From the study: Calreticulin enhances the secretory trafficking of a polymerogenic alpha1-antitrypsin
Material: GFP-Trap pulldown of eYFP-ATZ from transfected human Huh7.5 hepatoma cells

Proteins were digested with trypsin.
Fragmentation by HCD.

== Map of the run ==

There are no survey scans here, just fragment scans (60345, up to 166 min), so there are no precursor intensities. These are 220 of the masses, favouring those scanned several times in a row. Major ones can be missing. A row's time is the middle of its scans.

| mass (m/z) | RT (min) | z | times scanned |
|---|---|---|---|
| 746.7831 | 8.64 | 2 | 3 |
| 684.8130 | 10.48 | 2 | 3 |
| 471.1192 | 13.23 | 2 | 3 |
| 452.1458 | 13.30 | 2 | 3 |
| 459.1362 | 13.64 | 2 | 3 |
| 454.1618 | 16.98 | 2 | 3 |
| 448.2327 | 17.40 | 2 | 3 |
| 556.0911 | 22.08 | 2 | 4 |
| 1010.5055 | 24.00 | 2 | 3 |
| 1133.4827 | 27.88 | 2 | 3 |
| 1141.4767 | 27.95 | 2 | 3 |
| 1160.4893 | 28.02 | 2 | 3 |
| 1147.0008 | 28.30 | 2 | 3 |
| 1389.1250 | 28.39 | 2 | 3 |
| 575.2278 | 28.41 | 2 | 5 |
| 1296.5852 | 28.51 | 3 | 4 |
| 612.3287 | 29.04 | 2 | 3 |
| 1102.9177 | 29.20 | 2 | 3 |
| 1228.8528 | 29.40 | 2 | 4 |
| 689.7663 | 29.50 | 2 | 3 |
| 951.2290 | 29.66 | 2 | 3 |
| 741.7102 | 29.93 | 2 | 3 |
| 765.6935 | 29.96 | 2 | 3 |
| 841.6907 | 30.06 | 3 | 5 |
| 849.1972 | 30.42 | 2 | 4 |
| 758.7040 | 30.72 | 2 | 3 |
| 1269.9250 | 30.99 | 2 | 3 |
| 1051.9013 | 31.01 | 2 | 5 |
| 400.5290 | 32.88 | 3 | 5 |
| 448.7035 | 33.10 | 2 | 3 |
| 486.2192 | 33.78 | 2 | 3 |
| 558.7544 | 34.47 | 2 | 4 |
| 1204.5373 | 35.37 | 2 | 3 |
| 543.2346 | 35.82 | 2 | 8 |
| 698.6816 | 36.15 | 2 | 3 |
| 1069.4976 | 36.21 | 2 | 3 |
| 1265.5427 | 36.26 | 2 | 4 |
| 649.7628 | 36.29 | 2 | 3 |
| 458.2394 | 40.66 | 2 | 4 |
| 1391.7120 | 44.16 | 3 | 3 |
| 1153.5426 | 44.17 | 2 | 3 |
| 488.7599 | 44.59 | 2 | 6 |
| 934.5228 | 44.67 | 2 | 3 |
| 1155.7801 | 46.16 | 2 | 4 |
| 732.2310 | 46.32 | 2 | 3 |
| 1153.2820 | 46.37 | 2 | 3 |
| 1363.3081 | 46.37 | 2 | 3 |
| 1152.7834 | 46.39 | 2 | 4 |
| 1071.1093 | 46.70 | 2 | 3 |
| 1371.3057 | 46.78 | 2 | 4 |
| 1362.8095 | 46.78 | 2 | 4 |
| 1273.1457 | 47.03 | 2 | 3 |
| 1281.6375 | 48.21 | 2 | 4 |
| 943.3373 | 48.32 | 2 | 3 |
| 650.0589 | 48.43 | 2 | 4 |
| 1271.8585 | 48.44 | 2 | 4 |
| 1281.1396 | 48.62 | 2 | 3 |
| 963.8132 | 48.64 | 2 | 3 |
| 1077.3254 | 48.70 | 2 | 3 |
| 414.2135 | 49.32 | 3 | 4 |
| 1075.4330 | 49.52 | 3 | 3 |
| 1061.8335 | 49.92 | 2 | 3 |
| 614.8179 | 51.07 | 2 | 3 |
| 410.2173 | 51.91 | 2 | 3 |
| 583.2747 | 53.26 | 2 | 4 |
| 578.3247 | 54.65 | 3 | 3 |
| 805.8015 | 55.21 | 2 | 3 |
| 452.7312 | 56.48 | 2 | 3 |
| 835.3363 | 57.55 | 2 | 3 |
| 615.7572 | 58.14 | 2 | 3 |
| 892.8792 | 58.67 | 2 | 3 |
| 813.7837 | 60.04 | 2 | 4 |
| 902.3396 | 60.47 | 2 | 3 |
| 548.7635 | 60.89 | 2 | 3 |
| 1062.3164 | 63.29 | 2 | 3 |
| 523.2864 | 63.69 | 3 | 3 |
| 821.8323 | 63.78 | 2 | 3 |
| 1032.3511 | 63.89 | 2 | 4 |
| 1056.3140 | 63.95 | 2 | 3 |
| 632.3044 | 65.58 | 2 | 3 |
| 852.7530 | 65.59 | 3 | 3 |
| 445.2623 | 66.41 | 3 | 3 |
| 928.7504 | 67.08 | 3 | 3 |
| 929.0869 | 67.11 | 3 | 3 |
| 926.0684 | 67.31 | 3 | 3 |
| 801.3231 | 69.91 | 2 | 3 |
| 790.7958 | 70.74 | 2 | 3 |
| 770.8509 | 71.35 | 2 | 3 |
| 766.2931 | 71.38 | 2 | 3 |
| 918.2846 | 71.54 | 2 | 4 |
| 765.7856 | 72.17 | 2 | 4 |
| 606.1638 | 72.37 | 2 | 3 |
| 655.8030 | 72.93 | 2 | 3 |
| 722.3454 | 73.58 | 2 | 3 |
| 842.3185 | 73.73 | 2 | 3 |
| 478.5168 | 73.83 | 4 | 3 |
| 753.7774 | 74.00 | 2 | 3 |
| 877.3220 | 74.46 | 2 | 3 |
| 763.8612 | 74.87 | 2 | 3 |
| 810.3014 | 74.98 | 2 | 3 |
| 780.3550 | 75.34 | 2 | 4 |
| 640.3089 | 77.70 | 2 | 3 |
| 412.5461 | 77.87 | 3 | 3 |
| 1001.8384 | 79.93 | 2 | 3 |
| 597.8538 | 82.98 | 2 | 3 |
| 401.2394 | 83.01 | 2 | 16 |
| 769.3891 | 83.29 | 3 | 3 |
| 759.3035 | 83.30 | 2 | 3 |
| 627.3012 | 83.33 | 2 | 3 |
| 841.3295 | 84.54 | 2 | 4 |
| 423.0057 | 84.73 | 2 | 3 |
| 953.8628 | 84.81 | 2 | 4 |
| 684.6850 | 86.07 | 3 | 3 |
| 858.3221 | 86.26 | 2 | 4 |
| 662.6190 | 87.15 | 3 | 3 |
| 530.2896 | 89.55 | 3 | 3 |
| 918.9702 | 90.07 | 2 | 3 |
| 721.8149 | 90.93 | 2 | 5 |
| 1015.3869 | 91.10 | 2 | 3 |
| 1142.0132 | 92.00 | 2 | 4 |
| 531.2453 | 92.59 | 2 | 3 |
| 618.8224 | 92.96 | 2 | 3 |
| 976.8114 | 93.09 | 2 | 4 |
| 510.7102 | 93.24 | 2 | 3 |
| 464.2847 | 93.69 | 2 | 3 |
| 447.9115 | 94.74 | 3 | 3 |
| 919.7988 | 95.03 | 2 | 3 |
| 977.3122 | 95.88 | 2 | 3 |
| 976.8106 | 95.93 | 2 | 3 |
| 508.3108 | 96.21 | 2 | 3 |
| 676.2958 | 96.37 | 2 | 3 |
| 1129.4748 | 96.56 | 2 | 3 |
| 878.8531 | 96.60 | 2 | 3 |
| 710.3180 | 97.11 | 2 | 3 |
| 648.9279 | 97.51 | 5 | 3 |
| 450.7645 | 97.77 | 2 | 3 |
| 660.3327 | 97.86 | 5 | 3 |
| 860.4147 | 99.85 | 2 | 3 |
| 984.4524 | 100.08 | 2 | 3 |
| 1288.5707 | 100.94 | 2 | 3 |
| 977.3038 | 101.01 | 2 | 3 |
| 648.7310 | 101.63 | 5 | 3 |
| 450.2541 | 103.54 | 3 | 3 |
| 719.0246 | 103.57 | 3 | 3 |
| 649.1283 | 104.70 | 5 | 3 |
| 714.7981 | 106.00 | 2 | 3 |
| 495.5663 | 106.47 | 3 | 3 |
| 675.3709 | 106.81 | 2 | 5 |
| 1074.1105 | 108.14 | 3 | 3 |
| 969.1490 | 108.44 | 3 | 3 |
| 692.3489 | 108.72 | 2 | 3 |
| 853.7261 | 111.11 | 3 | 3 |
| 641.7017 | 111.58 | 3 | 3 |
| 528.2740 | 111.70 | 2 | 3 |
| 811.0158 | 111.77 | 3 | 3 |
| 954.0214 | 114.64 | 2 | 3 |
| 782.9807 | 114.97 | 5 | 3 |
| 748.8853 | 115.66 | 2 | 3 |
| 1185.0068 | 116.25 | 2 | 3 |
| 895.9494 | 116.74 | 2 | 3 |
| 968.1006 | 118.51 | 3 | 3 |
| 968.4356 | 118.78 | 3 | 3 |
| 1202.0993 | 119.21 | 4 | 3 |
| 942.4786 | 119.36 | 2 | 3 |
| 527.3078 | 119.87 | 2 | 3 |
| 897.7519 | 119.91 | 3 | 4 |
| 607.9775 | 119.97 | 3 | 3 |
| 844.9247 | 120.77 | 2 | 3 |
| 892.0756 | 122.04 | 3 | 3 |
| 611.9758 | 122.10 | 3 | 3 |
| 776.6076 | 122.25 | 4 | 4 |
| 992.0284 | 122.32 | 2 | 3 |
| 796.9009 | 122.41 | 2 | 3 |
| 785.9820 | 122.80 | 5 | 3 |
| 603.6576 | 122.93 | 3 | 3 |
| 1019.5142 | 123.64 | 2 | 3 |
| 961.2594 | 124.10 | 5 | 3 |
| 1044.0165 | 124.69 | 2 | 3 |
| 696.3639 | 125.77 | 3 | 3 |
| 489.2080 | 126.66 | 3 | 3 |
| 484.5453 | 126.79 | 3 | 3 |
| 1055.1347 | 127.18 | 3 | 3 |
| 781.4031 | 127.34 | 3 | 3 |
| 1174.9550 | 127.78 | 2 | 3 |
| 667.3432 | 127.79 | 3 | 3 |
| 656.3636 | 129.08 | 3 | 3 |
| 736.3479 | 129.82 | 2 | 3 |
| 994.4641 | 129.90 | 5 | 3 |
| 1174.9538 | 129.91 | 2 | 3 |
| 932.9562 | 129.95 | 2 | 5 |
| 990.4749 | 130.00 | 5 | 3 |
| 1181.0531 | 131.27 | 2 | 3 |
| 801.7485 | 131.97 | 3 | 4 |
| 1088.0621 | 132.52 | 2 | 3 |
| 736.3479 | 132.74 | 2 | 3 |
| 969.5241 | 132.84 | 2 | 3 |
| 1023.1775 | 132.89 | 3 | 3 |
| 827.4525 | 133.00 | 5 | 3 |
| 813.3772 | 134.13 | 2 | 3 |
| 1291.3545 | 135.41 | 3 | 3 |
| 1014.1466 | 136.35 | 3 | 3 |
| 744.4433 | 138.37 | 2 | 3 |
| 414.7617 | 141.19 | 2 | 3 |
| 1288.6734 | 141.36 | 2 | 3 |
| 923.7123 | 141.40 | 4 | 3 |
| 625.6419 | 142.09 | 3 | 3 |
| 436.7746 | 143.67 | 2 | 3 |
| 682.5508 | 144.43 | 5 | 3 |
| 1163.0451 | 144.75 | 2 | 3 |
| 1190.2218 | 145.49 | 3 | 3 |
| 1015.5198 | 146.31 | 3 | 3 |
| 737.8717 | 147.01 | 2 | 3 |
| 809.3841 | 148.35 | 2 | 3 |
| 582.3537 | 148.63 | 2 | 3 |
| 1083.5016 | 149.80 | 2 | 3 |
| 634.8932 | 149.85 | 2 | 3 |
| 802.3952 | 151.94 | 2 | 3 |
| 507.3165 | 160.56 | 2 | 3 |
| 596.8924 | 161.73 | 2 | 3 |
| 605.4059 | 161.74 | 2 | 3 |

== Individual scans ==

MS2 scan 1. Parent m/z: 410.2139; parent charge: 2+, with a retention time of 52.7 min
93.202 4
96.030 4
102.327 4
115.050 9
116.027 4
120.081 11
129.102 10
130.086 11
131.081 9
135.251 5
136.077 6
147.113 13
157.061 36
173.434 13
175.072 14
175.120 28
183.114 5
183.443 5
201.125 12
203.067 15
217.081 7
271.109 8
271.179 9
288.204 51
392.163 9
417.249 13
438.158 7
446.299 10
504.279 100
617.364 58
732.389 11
Fragment annotation:
- 175.120: y1 +R
- 288.204: y2 +L
- 417.249: y3 +E
- 504.279: y4 +S
- 617.364: y5 +L
- 732.389: y6 +D
- 203.067: b2 +SD
- 271.179: y2-NH3
- 175.072: a2
- 183.114: int. LS-H2O
- 201.125: int. LS
- 217.081: int. SE
Ranking:
#1 SDLSELR (0.98)

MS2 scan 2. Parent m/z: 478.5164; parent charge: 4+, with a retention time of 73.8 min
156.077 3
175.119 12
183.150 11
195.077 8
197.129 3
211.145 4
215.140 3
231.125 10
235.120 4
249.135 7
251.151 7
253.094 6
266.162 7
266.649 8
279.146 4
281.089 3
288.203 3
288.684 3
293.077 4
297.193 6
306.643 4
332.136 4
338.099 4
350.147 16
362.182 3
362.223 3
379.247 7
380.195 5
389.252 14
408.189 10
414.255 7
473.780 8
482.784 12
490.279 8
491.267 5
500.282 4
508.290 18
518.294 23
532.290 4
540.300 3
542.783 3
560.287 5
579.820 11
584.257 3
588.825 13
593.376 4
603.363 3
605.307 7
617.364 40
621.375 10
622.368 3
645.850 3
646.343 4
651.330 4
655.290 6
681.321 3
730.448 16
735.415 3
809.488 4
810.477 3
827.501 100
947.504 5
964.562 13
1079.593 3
Fragment annotation:
- 175.119: y1 +R
- 288.203: y2 +L
- 389.252: y3 +T
- 518.294: y4 +E
- 617.364: y5 +V
- 730.448: y6 +I
- 827.501: y7 +P
- 414.255: y7++
- 964.562: y8 +H
- 482.784: y8++
- 1079.593: y9 +D
- 540.300: y9++
- 588.825: y10++ +P
- 645.850: y11++ +N
- 266.162: b2 +KH
- 379.247: b3 +L
- 508.290: b4 +E
- 621.375: b5 +I
- 735.415: b6 +N
- 947.504: b8 +PD
- 542.783: b9++ +H
- 500.282: y4-H2O
- 809.488: y7-H2O
- 810.477: y7-NH3
- 473.780: y8-H2O++
- 579.820: y10-H2O++
- 249.135: b2-NH3
- 362.223: b3-NH3
- 490.279: b4-H2O
- 491.267: b4-NH3
- 603.363: b5-H2O
- 593.376: a5
- 183.150: int. PI-CO
- 197.129: int. TL-H2O
- 211.145: int. PI
- 215.140: int. TL
- 235.120: int. HP
- 251.151: int. HL
- 253.094: int. DH
- 350.147: int. PDH
- 362.182: int. HLE-H2O
- 380.195: int. HLE
- 560.287: int. PDHPI
Ranking:
#1 KHLEINPDHPIVETLR (0.99)

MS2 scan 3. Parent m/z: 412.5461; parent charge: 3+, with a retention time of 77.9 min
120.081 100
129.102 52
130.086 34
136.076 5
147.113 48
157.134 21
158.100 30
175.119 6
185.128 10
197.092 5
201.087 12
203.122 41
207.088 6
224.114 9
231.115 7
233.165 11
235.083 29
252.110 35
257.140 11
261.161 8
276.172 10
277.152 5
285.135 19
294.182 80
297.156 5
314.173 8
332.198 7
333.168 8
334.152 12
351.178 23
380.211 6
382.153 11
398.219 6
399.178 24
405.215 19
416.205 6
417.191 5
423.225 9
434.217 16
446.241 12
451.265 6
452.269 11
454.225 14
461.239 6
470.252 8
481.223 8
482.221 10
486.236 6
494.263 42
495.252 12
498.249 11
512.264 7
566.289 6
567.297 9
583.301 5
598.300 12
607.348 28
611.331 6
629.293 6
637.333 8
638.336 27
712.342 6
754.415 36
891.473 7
Fragment annotation:
- 147.113: y1 +K
- 294.182: y2 +F
- 423.225: y3 +E
- 494.263: y4 +A
- 607.348: y5 +I
- 754.415: y6 +F
- 891.473: y7 +H
- 446.241: y7++
- 231.115: b2 +MV
- 482.221: b4 +NH
- 629.293: b5 +F
- 129.102: y1-H2O
- 130.086: y1-NH3
- 276.172: y2-H2O
- 277.152: y2-NH3
- 405.215: y3-H2O
- 203.122: a2
- 454.225: a4
- 157.134: int. IA-CO
- 185.128: int. IA
- 201.087: int. AE
- 224.114: int. NH-CO
- 233.165: int. FI-CO
- 252.110: int. NH
- 257.140: int. HF-CO
- 261.161: int. FI
- 285.135: int. HF
- 314.173: int. IAE
- 332.198: int. FIA
- 351.178: int. VNH
- 398.219: int. HFI
- 399.178: int. NHF
- 461.239: int. FIAE
- 498.249: int. VNHF
- 512.264: int. NHFI
- 120.081: imm(F)
Ranking:
#1 MVNHFIAEFK (0.99)

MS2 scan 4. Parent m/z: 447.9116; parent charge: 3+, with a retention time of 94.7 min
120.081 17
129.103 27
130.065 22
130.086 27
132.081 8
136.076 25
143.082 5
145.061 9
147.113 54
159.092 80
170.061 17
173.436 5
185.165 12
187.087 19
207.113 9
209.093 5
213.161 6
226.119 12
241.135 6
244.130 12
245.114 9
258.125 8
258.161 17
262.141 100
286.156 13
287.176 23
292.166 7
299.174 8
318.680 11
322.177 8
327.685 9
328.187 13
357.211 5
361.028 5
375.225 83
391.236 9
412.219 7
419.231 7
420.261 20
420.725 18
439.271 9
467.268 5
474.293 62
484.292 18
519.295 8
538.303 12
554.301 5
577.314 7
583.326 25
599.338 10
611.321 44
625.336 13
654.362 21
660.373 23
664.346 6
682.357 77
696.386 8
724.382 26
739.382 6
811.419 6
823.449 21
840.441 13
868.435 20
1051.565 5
Fragment annotation:
- 147.113: y1 +K
- 262.141: y2 +D
- 375.225: y3 +L
- 474.293: y4 +V
- 660.373: y5 +W
- 599.338: y9++
- 145.061: b2 +GS
- 611.321: b5 +FK[+28.0313]Y
- 682.357: b6 +A
- 868.435: b7 +W
- 129.103: y1-H2O
- 130.086: y1-NH3
- 244.130: y2-H2O
- 245.114: y2-NH3
- 357.211: y3-H2O
- 322.177: y5-NH3++
- 664.346: b6-H2O
- 583.326: a5
- 654.362: a6
- 840.441: a7
- 185.165: int. VL-CO
- 213.161: int. VL
- 258.125: int. AW
- 258.161: int. WV-CO
- 286.156: int. WV
- 328.187: int. VLD
- 391.236: int. SFK[+28.0313]
- 467.268: int. FK[+28.0313]Y
- 538.303: int. FK[+28.0313]YA
- 554.301: int. SFK[+28.0313]Y
- 577.314: int. K[+28.0313]YAW
- 120.081: imm(F)
- 136.076: imm(Y)
- 159.092: imm(W)
Ranking:
#1 GSFK[+28.0313]YAWVLDK (0.85)

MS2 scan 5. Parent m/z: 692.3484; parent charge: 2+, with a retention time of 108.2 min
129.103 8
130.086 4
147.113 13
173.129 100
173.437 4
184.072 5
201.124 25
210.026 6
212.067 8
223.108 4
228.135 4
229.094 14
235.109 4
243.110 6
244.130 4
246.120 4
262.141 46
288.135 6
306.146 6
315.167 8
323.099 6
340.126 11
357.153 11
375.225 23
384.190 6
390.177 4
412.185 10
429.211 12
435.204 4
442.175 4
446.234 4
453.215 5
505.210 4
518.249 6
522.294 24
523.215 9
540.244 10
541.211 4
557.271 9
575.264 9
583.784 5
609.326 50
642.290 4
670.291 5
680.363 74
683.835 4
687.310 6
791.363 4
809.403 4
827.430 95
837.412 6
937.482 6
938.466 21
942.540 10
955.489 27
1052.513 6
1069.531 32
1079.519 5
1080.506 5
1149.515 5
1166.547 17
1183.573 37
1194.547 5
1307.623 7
Fragment annotation:
- 147.113: y1 +K
- 262.141: y2 +D
- 375.225: y3 +I
- 522.294: y4 +F
- 609.326: y5 +S
- 680.363: y6 +A
- 827.430: y7 +F
- 955.489: y8 +Q
- 1069.531: y9 +N
- 1183.573: y10 +N
- 201.124: b2 +SL
- 315.167: b3 +N
- 429.211: b4 +N
- 557.271: b5 +Q
- 129.103: y1-H2O
- 130.086: y1-NH3
- 244.130: y2-H2O
- 937.482: y8-H2O
- 938.466: y8-NH3
- 1052.513: y9-NH3
- 1166.547: y10-NH3
- 583.784: y10-NH3++
- 412.185: b4-NH3
- 540.244: b5-NH3
- 687.310: b6-NH3
- 173.129: a2
- 683.835: precursor-NH3++
- 228.135: int. LN
- 229.094: int. NN
- 235.109: int. SF
- 243.110: int. NQ
- 288.135: int. FAS-H2O
- 306.146: int. FAS
- 357.153: int. NNQ
- 390.177: int. NQF
- 453.215: int. FASF
Ranking:
#1 SLNNQFASFIDK (0.99)

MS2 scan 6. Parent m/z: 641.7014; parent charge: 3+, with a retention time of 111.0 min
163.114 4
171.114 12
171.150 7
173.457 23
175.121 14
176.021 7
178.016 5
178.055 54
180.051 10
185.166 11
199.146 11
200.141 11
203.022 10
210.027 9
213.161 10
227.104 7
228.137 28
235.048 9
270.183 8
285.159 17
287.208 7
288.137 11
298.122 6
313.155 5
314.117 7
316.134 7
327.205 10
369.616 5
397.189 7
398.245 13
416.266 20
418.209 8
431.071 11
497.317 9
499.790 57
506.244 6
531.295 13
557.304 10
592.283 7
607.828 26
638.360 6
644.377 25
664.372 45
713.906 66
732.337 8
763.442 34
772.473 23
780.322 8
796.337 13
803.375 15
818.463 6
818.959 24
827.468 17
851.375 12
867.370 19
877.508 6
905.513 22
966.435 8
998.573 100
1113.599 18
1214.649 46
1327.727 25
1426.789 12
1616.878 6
Fragment annotation:
- 175.121: y1 +R
- 416.266: y3 +QI
- 531.295: y4 +D
- 644.377: y5 +L
- 772.473: y6 +K
- 998.573: y8 +PE
- 499.790: y8++
- 1113.599: y9 +D
- 557.304: y9++
- 1214.649: y10 +T
- 607.828: y10++
- 1327.727: y11 +I
- 664.372: y11++
- 713.906: y12++ +V
- 763.442: y13++ +V
- 827.468: y14++ +Q
- 905.513: y16++ +GV
- 171.114: b2 +LG
- 270.183: b3 +V
- 398.245: b4 +Q
- 497.317: b5 +V
- 818.463: b15++
- 818.959: y14-NH3++
- 171.150: int. VV-CO
- 185.166: int. VI-CO
- 199.146: int. VV
- 200.141: int. VQ-CO
- 213.161: int. VI
- 227.104: int. PE
- 228.137: int. VQ
- 285.159: int. GVQ
- 327.205: int. VQV
Ranking:
#1 LGVQVVITDPEKLDQIR (0.99)

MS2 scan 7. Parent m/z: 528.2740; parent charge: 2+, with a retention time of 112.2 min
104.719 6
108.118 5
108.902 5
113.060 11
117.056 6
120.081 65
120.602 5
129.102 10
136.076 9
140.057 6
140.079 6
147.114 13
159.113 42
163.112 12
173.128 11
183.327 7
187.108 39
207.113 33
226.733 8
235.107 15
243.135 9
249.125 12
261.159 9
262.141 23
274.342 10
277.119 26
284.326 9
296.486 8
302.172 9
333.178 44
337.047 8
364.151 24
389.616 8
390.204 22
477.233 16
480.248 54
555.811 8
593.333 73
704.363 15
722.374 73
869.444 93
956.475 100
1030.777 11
Fragment annotation:
- 147.114: y1 +K
- 262.141: y2 +D
- 333.178: y3 +A
- 480.248: y4 +F
- 593.333: y5 +L
- 722.374: y6 +E
- 869.444: y7 +F
- 956.475: y8 +S
- 187.108: b2 +VS
- 129.102: y1-H2O
- 704.363: y6-H2O
- 159.113: a2
- 207.113: int. SF-CO
- 235.107: int. SF
- 243.135: int. EL
- 249.125: int. FE-CO
- 261.159: int. LF
- 277.119: int. FE
- 364.151: int. SFE
- 390.204: int. FEL
- 477.233: int. SFEL
- 120.081: imm(F)
Ranking:
#1 VSFELFADK (0.99)

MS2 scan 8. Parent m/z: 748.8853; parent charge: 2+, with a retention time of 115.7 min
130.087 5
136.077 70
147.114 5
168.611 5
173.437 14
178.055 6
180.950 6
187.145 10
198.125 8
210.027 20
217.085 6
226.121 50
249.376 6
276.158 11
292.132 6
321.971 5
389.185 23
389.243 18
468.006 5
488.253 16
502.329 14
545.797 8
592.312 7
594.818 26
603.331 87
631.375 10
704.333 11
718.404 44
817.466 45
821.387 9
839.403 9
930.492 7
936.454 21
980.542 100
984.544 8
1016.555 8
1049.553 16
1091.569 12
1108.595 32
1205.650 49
Fragment annotation:
- 147.114: y1 +K
- 276.158: y2 +E
- 389.243: y3 +L
- 502.329: y4 +I
- 631.375: y5 +E
- 718.404: y6 +S
- 817.466: y7 +V
- 980.542: y8 +Y
- 1108.595: y9 +Q
- 1205.650: y10 +P
- 603.331: y10++
- 292.132: b3 +AGY
- 389.185: b4 +P
- 130.087: y1-NH3
- 1091.569: y9-NH3
- 545.797: y9-H2O++
- 594.818: y10-NH3++
- 198.125: int. PQ-CO
- 217.085: int. SE
- 226.121: int. PQ
- 488.253: int. PQYV
- 704.333: int. PQYVSE
- 136.077: imm(Y)
Ranking:
#1 AGYPQYVSEILEK (0.99)

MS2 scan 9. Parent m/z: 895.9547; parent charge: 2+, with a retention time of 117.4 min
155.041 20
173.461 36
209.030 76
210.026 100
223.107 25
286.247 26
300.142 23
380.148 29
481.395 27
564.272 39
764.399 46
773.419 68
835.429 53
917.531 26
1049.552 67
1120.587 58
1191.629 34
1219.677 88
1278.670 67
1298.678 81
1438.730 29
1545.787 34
Fragment annotation:
- 564.272: y6
- 764.399: y8 +SL
- 835.429: y9 +A
- 1049.552: y11 +TL
- 1120.587: y12 +A
- 1191.629: y13 +A
- 1278.670: y14 +S
- 773.419: y17++ +PGL
Ranking:
#1 NMPGLSAATLASLGGTSSR (0.90)

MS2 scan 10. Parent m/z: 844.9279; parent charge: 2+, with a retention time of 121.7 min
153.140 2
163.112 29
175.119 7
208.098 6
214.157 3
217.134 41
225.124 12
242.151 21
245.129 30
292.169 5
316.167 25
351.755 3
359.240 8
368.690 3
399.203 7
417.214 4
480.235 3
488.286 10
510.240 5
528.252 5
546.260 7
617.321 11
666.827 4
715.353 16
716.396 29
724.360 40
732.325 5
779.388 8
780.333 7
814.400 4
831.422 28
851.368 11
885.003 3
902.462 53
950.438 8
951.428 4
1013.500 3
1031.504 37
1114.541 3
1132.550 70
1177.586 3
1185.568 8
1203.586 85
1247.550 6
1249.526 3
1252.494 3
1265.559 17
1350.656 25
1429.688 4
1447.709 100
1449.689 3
Fragment annotation:
- 175.119: y1 +R
- 359.240: y3 +AL
- 488.286: y4 +E
- 617.321: y5 +E
- 716.396: y6 +V
- 831.422: y7 +D
- 902.462: y8 +A
- 1031.504: y9 +E
- 1132.550: y10 +T
- 1203.586: y11 +A
- 1350.656: y12 +F
- 1447.709: y13 +P
- 724.360: y13++
- 242.151: b2 +LQ
- 814.400: y7-NH3
- 1013.500: y9-H2O
- 1114.541: y10-H2O
- 1185.568: y11-H2O
- 666.827: y12-H2O++
- 1429.688: y13-H2O
- 715.353: y13-H2O++
- 779.388: y14-H2O++
- 225.124: b2-NH3
- 214.157: a2
- 217.134: int. PF-CO
- 245.129: int. PF
- 316.167: int. PFA
- 417.214: int. PFAT
- 546.260: int. PFATE
Ranking:
#1 LQPFATEADVEEALR (0.99)

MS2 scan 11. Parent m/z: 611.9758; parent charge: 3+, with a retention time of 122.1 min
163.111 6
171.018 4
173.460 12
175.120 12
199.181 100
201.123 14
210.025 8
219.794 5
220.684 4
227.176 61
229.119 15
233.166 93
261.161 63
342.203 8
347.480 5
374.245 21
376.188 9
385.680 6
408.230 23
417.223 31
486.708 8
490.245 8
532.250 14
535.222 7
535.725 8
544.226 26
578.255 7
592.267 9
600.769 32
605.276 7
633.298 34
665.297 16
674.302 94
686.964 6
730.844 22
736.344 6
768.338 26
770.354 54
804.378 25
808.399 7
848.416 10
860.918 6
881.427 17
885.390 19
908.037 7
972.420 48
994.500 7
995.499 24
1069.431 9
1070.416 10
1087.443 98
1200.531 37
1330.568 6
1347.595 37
Fragment annotation:
- 175.120: y1 +R
- 417.223: y3 +NQ
- 532.250: y4 +D
- 633.298: y5 +T
- 770.354: y6 +H
- 385.680: y6++
- 885.390: y7 +D
- 972.420: y8 +S
- 486.708: y8++
- 1087.443: y9 +D
- 544.226: y9++
- 1200.531: y10 +I
- 600.769: y10++
- 1347.595: y11 +F
- 674.302: y11++
- 730.844: y12++ +I
- 804.378: y13++ +F
- 860.918: y14++ +L
- 227.176: b2 +IL
- 374.245: b3 +F
- 1069.431: y9-H2O
- 1070.416: y9-NH3
- 535.222: y9-H2O++
- 1330.568: y11-NH3
- 665.297: y11-H2O++
- 199.181: a2
- 201.123: int. ID-CO
- 229.119: int. ID
- 233.166: int. LF-CO
- 261.161: int. LF
- 376.188: int. FID
- 408.230: int. FIF
- 535.725: y9-H2O++ isotope
Ranking:
#1 ILFIFIDSDHTDNQR (0.99)

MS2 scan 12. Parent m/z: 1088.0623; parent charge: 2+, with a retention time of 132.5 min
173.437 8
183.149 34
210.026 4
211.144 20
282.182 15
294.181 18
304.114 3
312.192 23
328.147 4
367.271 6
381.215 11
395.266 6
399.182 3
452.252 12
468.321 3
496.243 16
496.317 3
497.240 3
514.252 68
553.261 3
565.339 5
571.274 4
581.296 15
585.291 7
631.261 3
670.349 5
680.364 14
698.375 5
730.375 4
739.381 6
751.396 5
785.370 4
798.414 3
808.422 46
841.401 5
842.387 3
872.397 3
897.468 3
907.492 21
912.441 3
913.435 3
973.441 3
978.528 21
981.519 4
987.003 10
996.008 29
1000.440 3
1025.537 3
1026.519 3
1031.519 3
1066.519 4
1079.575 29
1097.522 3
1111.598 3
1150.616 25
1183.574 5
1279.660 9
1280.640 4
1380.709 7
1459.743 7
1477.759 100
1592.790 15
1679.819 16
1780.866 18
Fragment annotation:
- 294.181: y2 +FK
- 381.215: y3 +S
- 452.252: y4 +A
- 581.296: y5 +E
- 680.364: y6 +V
- 751.396: y7 +A
- 808.422: y8 +G
- 907.492: y9 +V
- 978.528: y10 +A
- 1079.575: y11 +T
- 1150.616: y12 +A
- 1279.660: y13 +E
- 1380.709: y14 +T
- 1477.759: y15 +P
- 739.381: y15++
- 1592.790: y16 +D
- 1679.819: y17 +S
- 1780.866: y18 +T
- 996.008: y20++ +PI
- 1031.519: y21++ +A
- 282.182: b3 +LAP
- 395.266: b4 +I
- 496.317: b5 +T
- 698.375: b7 +SD
- 1459.743: y15-H2O
- 730.375: y15-H2O++
- 987.003: y20-H2O++
- 565.339: b6-H2O
- 367.271: a4
- 468.321: a5
- 183.149: int. PI-CO
- 211.144: int. PI
- 304.114: int. TSD
- 312.192: int. PIT
- 514.252: int. PITSD
- 571.274: int. PTEATA
Ranking:
#1 LAPITSDPTEATAVGAVEASFK (0.99)

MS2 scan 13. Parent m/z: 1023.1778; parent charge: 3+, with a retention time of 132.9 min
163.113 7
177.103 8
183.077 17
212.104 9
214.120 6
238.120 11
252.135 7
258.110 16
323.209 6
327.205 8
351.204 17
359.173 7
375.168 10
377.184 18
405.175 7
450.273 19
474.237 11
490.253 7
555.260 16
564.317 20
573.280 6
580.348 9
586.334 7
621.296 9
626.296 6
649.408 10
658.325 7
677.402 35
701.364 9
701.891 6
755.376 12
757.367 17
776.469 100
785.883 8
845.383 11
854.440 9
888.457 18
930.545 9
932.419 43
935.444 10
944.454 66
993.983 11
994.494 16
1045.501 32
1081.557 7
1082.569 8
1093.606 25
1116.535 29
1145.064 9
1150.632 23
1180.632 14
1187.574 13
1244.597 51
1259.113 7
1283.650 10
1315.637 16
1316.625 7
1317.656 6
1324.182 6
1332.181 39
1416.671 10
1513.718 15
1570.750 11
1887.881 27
Fragment annotation:
- 490.253: y4
- 621.296: y5 +M
- 845.383: y7 +SH
- 932.419: y8 +S
- 1045.501: y9 +I
- 1116.535: y10 +A
- 1187.574: y11 +A
- 1244.597: y12 +G
- 1315.637: y13 +A
- 658.325: y13++
- 1416.671: y14 +T
- 1513.718: y15 +P
- 757.367: y15++
- 1570.750: y16 +G
- 785.883: y16++
- 1887.881: y19 +PGY
- 944.454: y19++
- 993.983: y20++ +V
- 1283.650: y26++
- 1332.181: y27++ +P
- 258.110: b3 +EAG
- 405.175: b4 +F
- 755.376: b8
- 854.440: b9 +V
- 1081.557: b11 +NI
- 1180.632: b12 +V
- 935.444: y19-H2O++
- 183.077: b2-H2O
- 377.184: a4
- 214.120: int. VN
- 252.135: int. PPG
- 327.205: int. VNI
- 351.204: int. PPGV
- 375.168: int. PGYG
- 450.273: int. PPGVV
- 564.317: int. PPGVVN
- 580.348: int. PGVVNI
- 994.494: y20++ isotope
- 1082.569: b11 isotope
Ranking:
#1 EAGFPPGVVNIVPGYGPTAGAAISSHMDIDK (0.99)

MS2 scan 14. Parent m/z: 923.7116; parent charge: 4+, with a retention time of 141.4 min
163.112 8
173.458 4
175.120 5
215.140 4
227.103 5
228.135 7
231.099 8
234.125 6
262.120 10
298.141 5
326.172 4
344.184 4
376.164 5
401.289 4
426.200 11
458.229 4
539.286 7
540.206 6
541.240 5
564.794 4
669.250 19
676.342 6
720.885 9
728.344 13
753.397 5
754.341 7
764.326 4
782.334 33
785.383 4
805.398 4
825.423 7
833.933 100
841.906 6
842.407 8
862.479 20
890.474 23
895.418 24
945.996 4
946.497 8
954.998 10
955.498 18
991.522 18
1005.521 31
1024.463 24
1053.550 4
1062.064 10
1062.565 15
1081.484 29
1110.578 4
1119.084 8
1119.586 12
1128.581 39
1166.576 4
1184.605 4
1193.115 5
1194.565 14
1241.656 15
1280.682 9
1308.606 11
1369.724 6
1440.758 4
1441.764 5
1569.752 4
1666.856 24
Fragment annotation:
- 175.120: y1 +R
- 401.289: y3 +LL
- 862.479: y7
- 991.522: y8 +E
- 1128.581: y9 +H
- 564.794: y9++
- 1241.656: y10 +I
- 1369.724: y11 +Q
- 1440.758: y12 +A
- 720.885: y12++
- 1666.856: y14 +PE
- 833.933: y14++
- 890.474: y15++ +I
- 954.998: y16++ +E
- 1005.521: y17++ +T
- 1062.064: y18++ +L
- 1119.084: y19++ +N
- 540.206: b5
- 669.250: b6 +E
- 782.334: b7 +I
- 895.418: b8 +L
- 1024.463: b9 +E
- 1081.484: b10 +G
- 541.240: b10++
- 1194.565: b11 +L
- 1308.606: b12 +N
- 728.344: b13++ +F
- 841.906: b15++ +NL
- 1110.578: y9-H2O
- 825.423: y14-NH3++
- 945.996: y16-H2O++
- 1053.550: y18-NH3++
- 764.326: b7-H2O
- 754.341: a7
- 1166.576: a11
- 215.140: int. LT
- 227.103: int. PE
- 228.135: int. LN
- 231.099: int. TE
- 234.125: int. NF-CO
- 262.120: int. NF
- 298.141: int. PEA
- 326.172: int. LTE-H2O
- 344.184: int. LTE
- 376.164: int. NFN
- 426.200: int. PEAQ
- 539.286: int. PEAQI
- 676.342: int. PEAQIH
- 842.407: b15++ isotope
- 946.497: y16-H2O++ isotope
- 955.498: y16++ isotope
- 1062.565: y18++ isotope
- 1119.586: y19++ isotope
- 1441.764: y12 isotope
Ranking:
#1 ADTHDEILEGLNFNLTEIPEAQIHEGFQELLR (0.99)

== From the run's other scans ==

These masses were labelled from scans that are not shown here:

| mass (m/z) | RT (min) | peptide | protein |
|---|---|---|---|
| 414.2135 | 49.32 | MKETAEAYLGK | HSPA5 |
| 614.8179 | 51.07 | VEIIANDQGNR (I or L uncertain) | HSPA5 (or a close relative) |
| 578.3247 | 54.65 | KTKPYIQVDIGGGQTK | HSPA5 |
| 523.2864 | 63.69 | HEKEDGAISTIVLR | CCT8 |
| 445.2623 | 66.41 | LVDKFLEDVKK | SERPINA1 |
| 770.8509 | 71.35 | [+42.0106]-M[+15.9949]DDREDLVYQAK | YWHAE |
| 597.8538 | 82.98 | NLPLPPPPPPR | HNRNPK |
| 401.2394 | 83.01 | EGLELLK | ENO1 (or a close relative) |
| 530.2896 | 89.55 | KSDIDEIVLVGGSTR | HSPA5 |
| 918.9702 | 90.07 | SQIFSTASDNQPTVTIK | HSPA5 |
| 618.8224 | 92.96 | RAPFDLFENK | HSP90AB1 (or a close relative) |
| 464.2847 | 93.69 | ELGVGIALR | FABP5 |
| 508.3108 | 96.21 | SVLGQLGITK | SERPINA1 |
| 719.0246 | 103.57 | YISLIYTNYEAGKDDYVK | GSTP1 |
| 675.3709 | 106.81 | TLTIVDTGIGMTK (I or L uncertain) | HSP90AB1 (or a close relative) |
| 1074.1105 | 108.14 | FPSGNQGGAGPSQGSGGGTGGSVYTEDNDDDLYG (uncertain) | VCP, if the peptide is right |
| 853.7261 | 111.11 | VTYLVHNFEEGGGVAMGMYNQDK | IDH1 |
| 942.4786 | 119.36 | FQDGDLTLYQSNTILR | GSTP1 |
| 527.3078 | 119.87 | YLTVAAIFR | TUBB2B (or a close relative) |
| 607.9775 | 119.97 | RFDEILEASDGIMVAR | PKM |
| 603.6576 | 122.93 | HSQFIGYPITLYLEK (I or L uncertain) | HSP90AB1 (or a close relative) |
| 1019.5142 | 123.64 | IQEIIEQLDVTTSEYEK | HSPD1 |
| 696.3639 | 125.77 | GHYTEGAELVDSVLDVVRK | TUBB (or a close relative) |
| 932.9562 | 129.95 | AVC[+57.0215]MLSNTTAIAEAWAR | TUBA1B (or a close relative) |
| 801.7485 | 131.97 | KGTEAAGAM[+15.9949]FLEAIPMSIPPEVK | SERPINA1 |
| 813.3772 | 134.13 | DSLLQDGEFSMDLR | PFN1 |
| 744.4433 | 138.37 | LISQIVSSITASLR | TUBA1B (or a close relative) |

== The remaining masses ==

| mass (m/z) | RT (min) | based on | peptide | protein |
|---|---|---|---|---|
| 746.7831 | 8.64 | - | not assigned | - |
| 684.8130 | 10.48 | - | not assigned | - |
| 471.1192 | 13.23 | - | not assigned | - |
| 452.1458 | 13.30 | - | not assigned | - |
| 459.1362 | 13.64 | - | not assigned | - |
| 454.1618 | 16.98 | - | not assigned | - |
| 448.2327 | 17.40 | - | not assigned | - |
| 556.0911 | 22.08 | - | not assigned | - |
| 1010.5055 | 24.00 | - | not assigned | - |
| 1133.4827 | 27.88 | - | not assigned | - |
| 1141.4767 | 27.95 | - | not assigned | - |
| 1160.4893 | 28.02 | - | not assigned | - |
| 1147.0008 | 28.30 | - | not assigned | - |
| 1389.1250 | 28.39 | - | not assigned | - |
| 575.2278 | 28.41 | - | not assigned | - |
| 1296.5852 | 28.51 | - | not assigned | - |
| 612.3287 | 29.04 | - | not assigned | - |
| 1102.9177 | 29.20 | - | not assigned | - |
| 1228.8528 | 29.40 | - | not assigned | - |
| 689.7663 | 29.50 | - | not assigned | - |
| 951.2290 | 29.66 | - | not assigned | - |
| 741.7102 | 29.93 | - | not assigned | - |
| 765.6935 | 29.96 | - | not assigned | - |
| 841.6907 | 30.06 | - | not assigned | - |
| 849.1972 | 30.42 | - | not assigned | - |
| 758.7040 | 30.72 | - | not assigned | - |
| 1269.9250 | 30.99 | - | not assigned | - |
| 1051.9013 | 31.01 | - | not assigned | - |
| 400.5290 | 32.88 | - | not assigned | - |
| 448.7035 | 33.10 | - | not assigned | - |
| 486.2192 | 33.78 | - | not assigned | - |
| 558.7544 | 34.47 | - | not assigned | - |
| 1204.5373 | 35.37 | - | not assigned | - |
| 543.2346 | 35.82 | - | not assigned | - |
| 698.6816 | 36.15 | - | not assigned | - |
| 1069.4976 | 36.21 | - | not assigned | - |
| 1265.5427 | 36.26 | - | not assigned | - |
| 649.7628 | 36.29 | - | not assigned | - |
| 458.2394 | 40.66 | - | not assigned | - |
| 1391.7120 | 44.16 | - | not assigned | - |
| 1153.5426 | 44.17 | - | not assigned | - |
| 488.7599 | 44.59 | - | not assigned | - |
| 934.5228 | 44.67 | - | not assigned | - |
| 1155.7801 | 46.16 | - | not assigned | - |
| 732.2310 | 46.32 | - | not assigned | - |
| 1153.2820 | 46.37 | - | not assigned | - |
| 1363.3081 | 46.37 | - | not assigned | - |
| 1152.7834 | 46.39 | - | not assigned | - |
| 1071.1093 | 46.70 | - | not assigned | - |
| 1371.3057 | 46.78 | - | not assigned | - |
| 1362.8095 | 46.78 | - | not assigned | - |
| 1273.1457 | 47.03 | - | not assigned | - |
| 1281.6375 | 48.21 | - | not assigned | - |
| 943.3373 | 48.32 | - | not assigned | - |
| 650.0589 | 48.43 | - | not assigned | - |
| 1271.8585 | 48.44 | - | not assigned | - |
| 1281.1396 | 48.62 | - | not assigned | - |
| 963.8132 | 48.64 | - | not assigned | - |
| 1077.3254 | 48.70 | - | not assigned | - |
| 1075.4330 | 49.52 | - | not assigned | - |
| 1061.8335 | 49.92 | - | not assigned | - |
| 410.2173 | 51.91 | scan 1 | SDLSELR | RAB43 (or a close relative) |
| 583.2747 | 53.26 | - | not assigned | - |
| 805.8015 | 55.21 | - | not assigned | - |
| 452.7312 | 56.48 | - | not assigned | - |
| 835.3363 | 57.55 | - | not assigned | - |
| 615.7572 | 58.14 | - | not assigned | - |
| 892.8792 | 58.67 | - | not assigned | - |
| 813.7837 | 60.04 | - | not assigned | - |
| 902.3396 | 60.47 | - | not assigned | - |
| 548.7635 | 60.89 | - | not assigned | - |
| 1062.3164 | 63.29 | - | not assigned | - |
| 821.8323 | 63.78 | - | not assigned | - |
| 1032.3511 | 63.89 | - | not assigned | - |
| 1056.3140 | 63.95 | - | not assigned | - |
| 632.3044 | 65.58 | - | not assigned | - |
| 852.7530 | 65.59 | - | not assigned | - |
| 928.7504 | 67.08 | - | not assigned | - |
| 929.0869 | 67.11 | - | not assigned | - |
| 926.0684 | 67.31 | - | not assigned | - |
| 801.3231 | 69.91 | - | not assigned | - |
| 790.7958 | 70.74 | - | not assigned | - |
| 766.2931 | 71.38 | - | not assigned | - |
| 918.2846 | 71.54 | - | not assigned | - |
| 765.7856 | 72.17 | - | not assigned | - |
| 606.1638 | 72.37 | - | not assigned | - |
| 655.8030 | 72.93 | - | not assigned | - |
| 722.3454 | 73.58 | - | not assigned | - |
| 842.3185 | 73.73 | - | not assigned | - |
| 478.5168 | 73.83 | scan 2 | KHLEINPDHPIVETLR | HSP90AB1 |
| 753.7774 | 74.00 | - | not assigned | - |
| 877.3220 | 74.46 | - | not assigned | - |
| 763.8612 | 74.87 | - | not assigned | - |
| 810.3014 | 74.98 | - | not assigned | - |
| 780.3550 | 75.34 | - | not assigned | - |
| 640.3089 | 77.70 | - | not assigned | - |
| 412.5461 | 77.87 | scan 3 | MVNHFIAEFK | HSPA8 |
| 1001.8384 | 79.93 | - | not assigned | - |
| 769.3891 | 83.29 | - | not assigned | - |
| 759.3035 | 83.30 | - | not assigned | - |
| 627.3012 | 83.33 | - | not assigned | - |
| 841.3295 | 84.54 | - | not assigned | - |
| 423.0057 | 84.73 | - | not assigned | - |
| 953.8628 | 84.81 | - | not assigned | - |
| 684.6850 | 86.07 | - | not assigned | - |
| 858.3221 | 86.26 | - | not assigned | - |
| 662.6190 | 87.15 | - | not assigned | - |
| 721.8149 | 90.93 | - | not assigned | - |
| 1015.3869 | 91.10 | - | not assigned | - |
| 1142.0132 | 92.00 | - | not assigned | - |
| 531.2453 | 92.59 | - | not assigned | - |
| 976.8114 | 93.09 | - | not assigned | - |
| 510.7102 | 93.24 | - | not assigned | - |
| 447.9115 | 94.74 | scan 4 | GSFK[+28.0313]YAWVLDK | EEF1A1 (or a close relative) |
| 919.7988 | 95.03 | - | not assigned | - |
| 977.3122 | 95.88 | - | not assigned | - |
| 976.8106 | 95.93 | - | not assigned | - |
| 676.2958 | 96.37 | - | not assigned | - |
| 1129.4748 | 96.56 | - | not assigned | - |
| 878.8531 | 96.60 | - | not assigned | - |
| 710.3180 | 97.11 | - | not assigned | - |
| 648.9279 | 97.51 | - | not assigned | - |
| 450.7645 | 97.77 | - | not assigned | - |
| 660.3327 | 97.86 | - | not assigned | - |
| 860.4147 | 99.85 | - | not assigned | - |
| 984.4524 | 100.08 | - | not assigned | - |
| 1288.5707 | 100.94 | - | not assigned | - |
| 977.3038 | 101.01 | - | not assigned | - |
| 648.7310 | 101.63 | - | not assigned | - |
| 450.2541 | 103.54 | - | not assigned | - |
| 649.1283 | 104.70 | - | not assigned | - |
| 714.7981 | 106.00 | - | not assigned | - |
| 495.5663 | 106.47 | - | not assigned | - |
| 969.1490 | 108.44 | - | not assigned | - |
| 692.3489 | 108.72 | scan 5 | SLNNQFASFIDK | KRT1 (or a close relative), a contaminant |
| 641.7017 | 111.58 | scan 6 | LGVQVVITDPEKLDQIR | TCP1 |
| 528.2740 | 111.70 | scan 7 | VSFELFADK | PPIA |
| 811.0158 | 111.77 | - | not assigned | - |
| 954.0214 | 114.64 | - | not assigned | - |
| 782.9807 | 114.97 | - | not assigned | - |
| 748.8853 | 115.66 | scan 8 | AGYPQYVSEILEK | LRPPRC |
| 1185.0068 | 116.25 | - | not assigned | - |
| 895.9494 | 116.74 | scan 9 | NMPGLSAATLASLGGTSSR | LRRFIP1 |
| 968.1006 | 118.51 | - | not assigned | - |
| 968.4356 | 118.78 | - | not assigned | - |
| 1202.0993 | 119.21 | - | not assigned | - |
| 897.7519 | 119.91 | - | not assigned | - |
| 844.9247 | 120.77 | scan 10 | LQPFATEADVEEALR | MCM5 |
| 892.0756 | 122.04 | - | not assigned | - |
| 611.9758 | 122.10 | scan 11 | ILFIFIDSDHTDNQR | P4HB |
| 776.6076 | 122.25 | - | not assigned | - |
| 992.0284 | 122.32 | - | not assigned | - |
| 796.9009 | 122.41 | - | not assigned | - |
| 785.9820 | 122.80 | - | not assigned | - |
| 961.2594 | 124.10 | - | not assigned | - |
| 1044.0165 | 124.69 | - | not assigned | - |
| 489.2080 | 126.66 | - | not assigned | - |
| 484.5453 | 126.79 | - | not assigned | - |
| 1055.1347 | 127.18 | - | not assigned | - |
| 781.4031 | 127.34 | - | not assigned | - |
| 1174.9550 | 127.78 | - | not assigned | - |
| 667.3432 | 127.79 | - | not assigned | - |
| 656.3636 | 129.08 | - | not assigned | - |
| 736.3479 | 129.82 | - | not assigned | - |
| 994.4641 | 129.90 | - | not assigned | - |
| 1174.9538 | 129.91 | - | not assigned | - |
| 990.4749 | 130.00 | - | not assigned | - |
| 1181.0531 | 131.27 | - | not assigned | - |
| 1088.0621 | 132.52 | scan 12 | LAPITSDPTEATAVGAVEASFK | PKM |
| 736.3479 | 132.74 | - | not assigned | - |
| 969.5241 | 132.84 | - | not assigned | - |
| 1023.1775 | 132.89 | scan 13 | EAGFPPGVVNIVPGYGPTAGAAISSHMDIDK | ALDH1A1 |
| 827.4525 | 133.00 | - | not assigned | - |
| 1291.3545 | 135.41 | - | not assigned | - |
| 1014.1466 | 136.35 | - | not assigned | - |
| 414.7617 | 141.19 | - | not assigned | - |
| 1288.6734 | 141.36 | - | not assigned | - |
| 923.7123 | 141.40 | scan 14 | ADTHDEILEGLNFNLTEIPEAQIHEGFQELLR | SERPINA1 |
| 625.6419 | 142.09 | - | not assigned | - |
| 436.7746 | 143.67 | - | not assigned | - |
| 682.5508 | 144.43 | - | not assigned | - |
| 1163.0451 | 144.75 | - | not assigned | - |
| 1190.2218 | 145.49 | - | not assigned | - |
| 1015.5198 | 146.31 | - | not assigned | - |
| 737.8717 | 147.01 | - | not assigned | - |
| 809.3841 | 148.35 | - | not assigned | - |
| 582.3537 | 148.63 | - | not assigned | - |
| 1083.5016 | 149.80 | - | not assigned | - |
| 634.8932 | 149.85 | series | likely a PEG-type polymer or detergent, one of a series 44.026 Da apart in neutral mass | - |
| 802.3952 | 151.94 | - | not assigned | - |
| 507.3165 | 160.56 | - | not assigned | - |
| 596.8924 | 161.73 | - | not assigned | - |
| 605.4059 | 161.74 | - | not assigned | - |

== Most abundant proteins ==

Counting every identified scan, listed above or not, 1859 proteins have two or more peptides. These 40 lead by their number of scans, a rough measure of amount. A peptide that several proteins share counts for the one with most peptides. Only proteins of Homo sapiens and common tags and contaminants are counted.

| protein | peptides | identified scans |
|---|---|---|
| Alpha-1-antitrypsin (SERPINA1, P01009) | 76 | 463 |
| Elongation factor 1-alpha 1 (EEF1A1, P68104) (or a close relative) | 32 | 209 |
| Cytoplasmic dynein 1 heavy chain 1 (DYNC1H1, Q14204) | 154 | 168 |
| Fatty acid synthase (FASN, P49327) | 101 | 155 |
| Endoplasmic reticulum chaperone BiP (HSPA5, P11021) | 54 | 152 |
| Keratin, type II cytoskeletal 1 (KRT1, P04264), a common contaminant | 55 | 143 |
| Green fluorescent protein (GFP, P42212, Aequorea victoria) | 20 | 137 |
| Tubulin beta chain (TUBB, P07437) | 36 | 129 |
| Heat shock protein HSP 90-beta (HSP90AB1, P08238) | 50 | 112 |
| DNA-dependent protein kinase catalytic subunit (PRKDC, P78527) | 98 | 105 |
| Trypsin (P00761, Sus scrofa), a common contaminant | 31 | 93 |
| 60 kDa heat shock protein, mitochondrial (HSPD1, P10809) | 39 | 87 |
| Tubulin alpha-1B chain (TUBA1B, P68363) (or a close relative) | 29 | 86 |
| Keratin, type I cytoskeletal 10 (KRT10, P13645), a common contaminant | 45 | 85 |
| Pyruvate kinase PKM (PKM, P14618) | 44 | 83 |
| Heat shock cognate 71 kDa protein (HSPA8, P11142) | 39 | 81 |
| Keratin, type I cytoskeletal 9 (KRT9, P35527), a common contaminant | 34 | 79 |
| Elongation factor 2 (EEF2, P13639) | 47 | 76 |
| Talin-1 (TLN1, Q9Y490) | 63 | 66 |
| Clathrin heavy chain 1 (CLTC, Q00610) | 59 | 64 |
| Transitional endoplasmic reticulum ATPase (VCP, P55072) | 49 | 62 |
| Leucine-rich PPR motif-containing protein, mitochondrial (LRPPRC, P42704) | 54 | 61 |
| Alpha-enolase (ENO1, P06733) | 29 | 61 |
| Bifunctional glutamate/proline--tRNA ligase (EPRS1, P07814) | 54 | 59 |
| ATP-citrate synthase (ACLY, P53396) | 43 | 54 |
| Stalled ribosome sensor GCN1 (GCN1, Q92616) | 51 | 53 |
| Endoplasmin (HSP90B1, P14625) | 38 | 52 |
| Keratin, type II cytoskeletal 2 epidermal (KRT2, P35908), a common contaminant | 39 | 50 |
| Glutamate dehydrogenase 1, mitochondrial (GLUD1, P00367) | 29 | 49 |
| Glyceraldehyde-3-phosphate dehydrogenase (GAPDH, P04406) | 24 | 49 |
| X-ray repair cross-complementing protein 6 (XRCC6, P12956) | 37 | 47 |
| Actin, cytoplasmic 2 (ACTG1, P63261) (or a close relative) | 23 | 46 |
| Neutral alpha-glucosidase AB (GANAB, Q14697) | 37 | 45 |
| Isocitrate dehydrogenase [NADP] cytoplasmic (IDH1, O75874) | 22 | 45 |
| X-ray repair cross-complementing protein 5 (XRCC5, P13010) | 33 | 44 |
| Heat shock protein HSP 90-alpha (HSP90AA1, P07900) | 28 | 44 |
| T-complex protein 1 subunit beta (CCT2, P78371) | 31 | 43 |
| T-complex protein 1 subunit epsilon (CCT5, P48643) | 30 | 43 |
| ATP synthase F(1) complex subunit alpha, mitochondrial (ATP5F1A, P25705) | 27 | 42 |
| Pyruvate carboxylase, mitochondrial (PC, P11498) | 37 | 41 |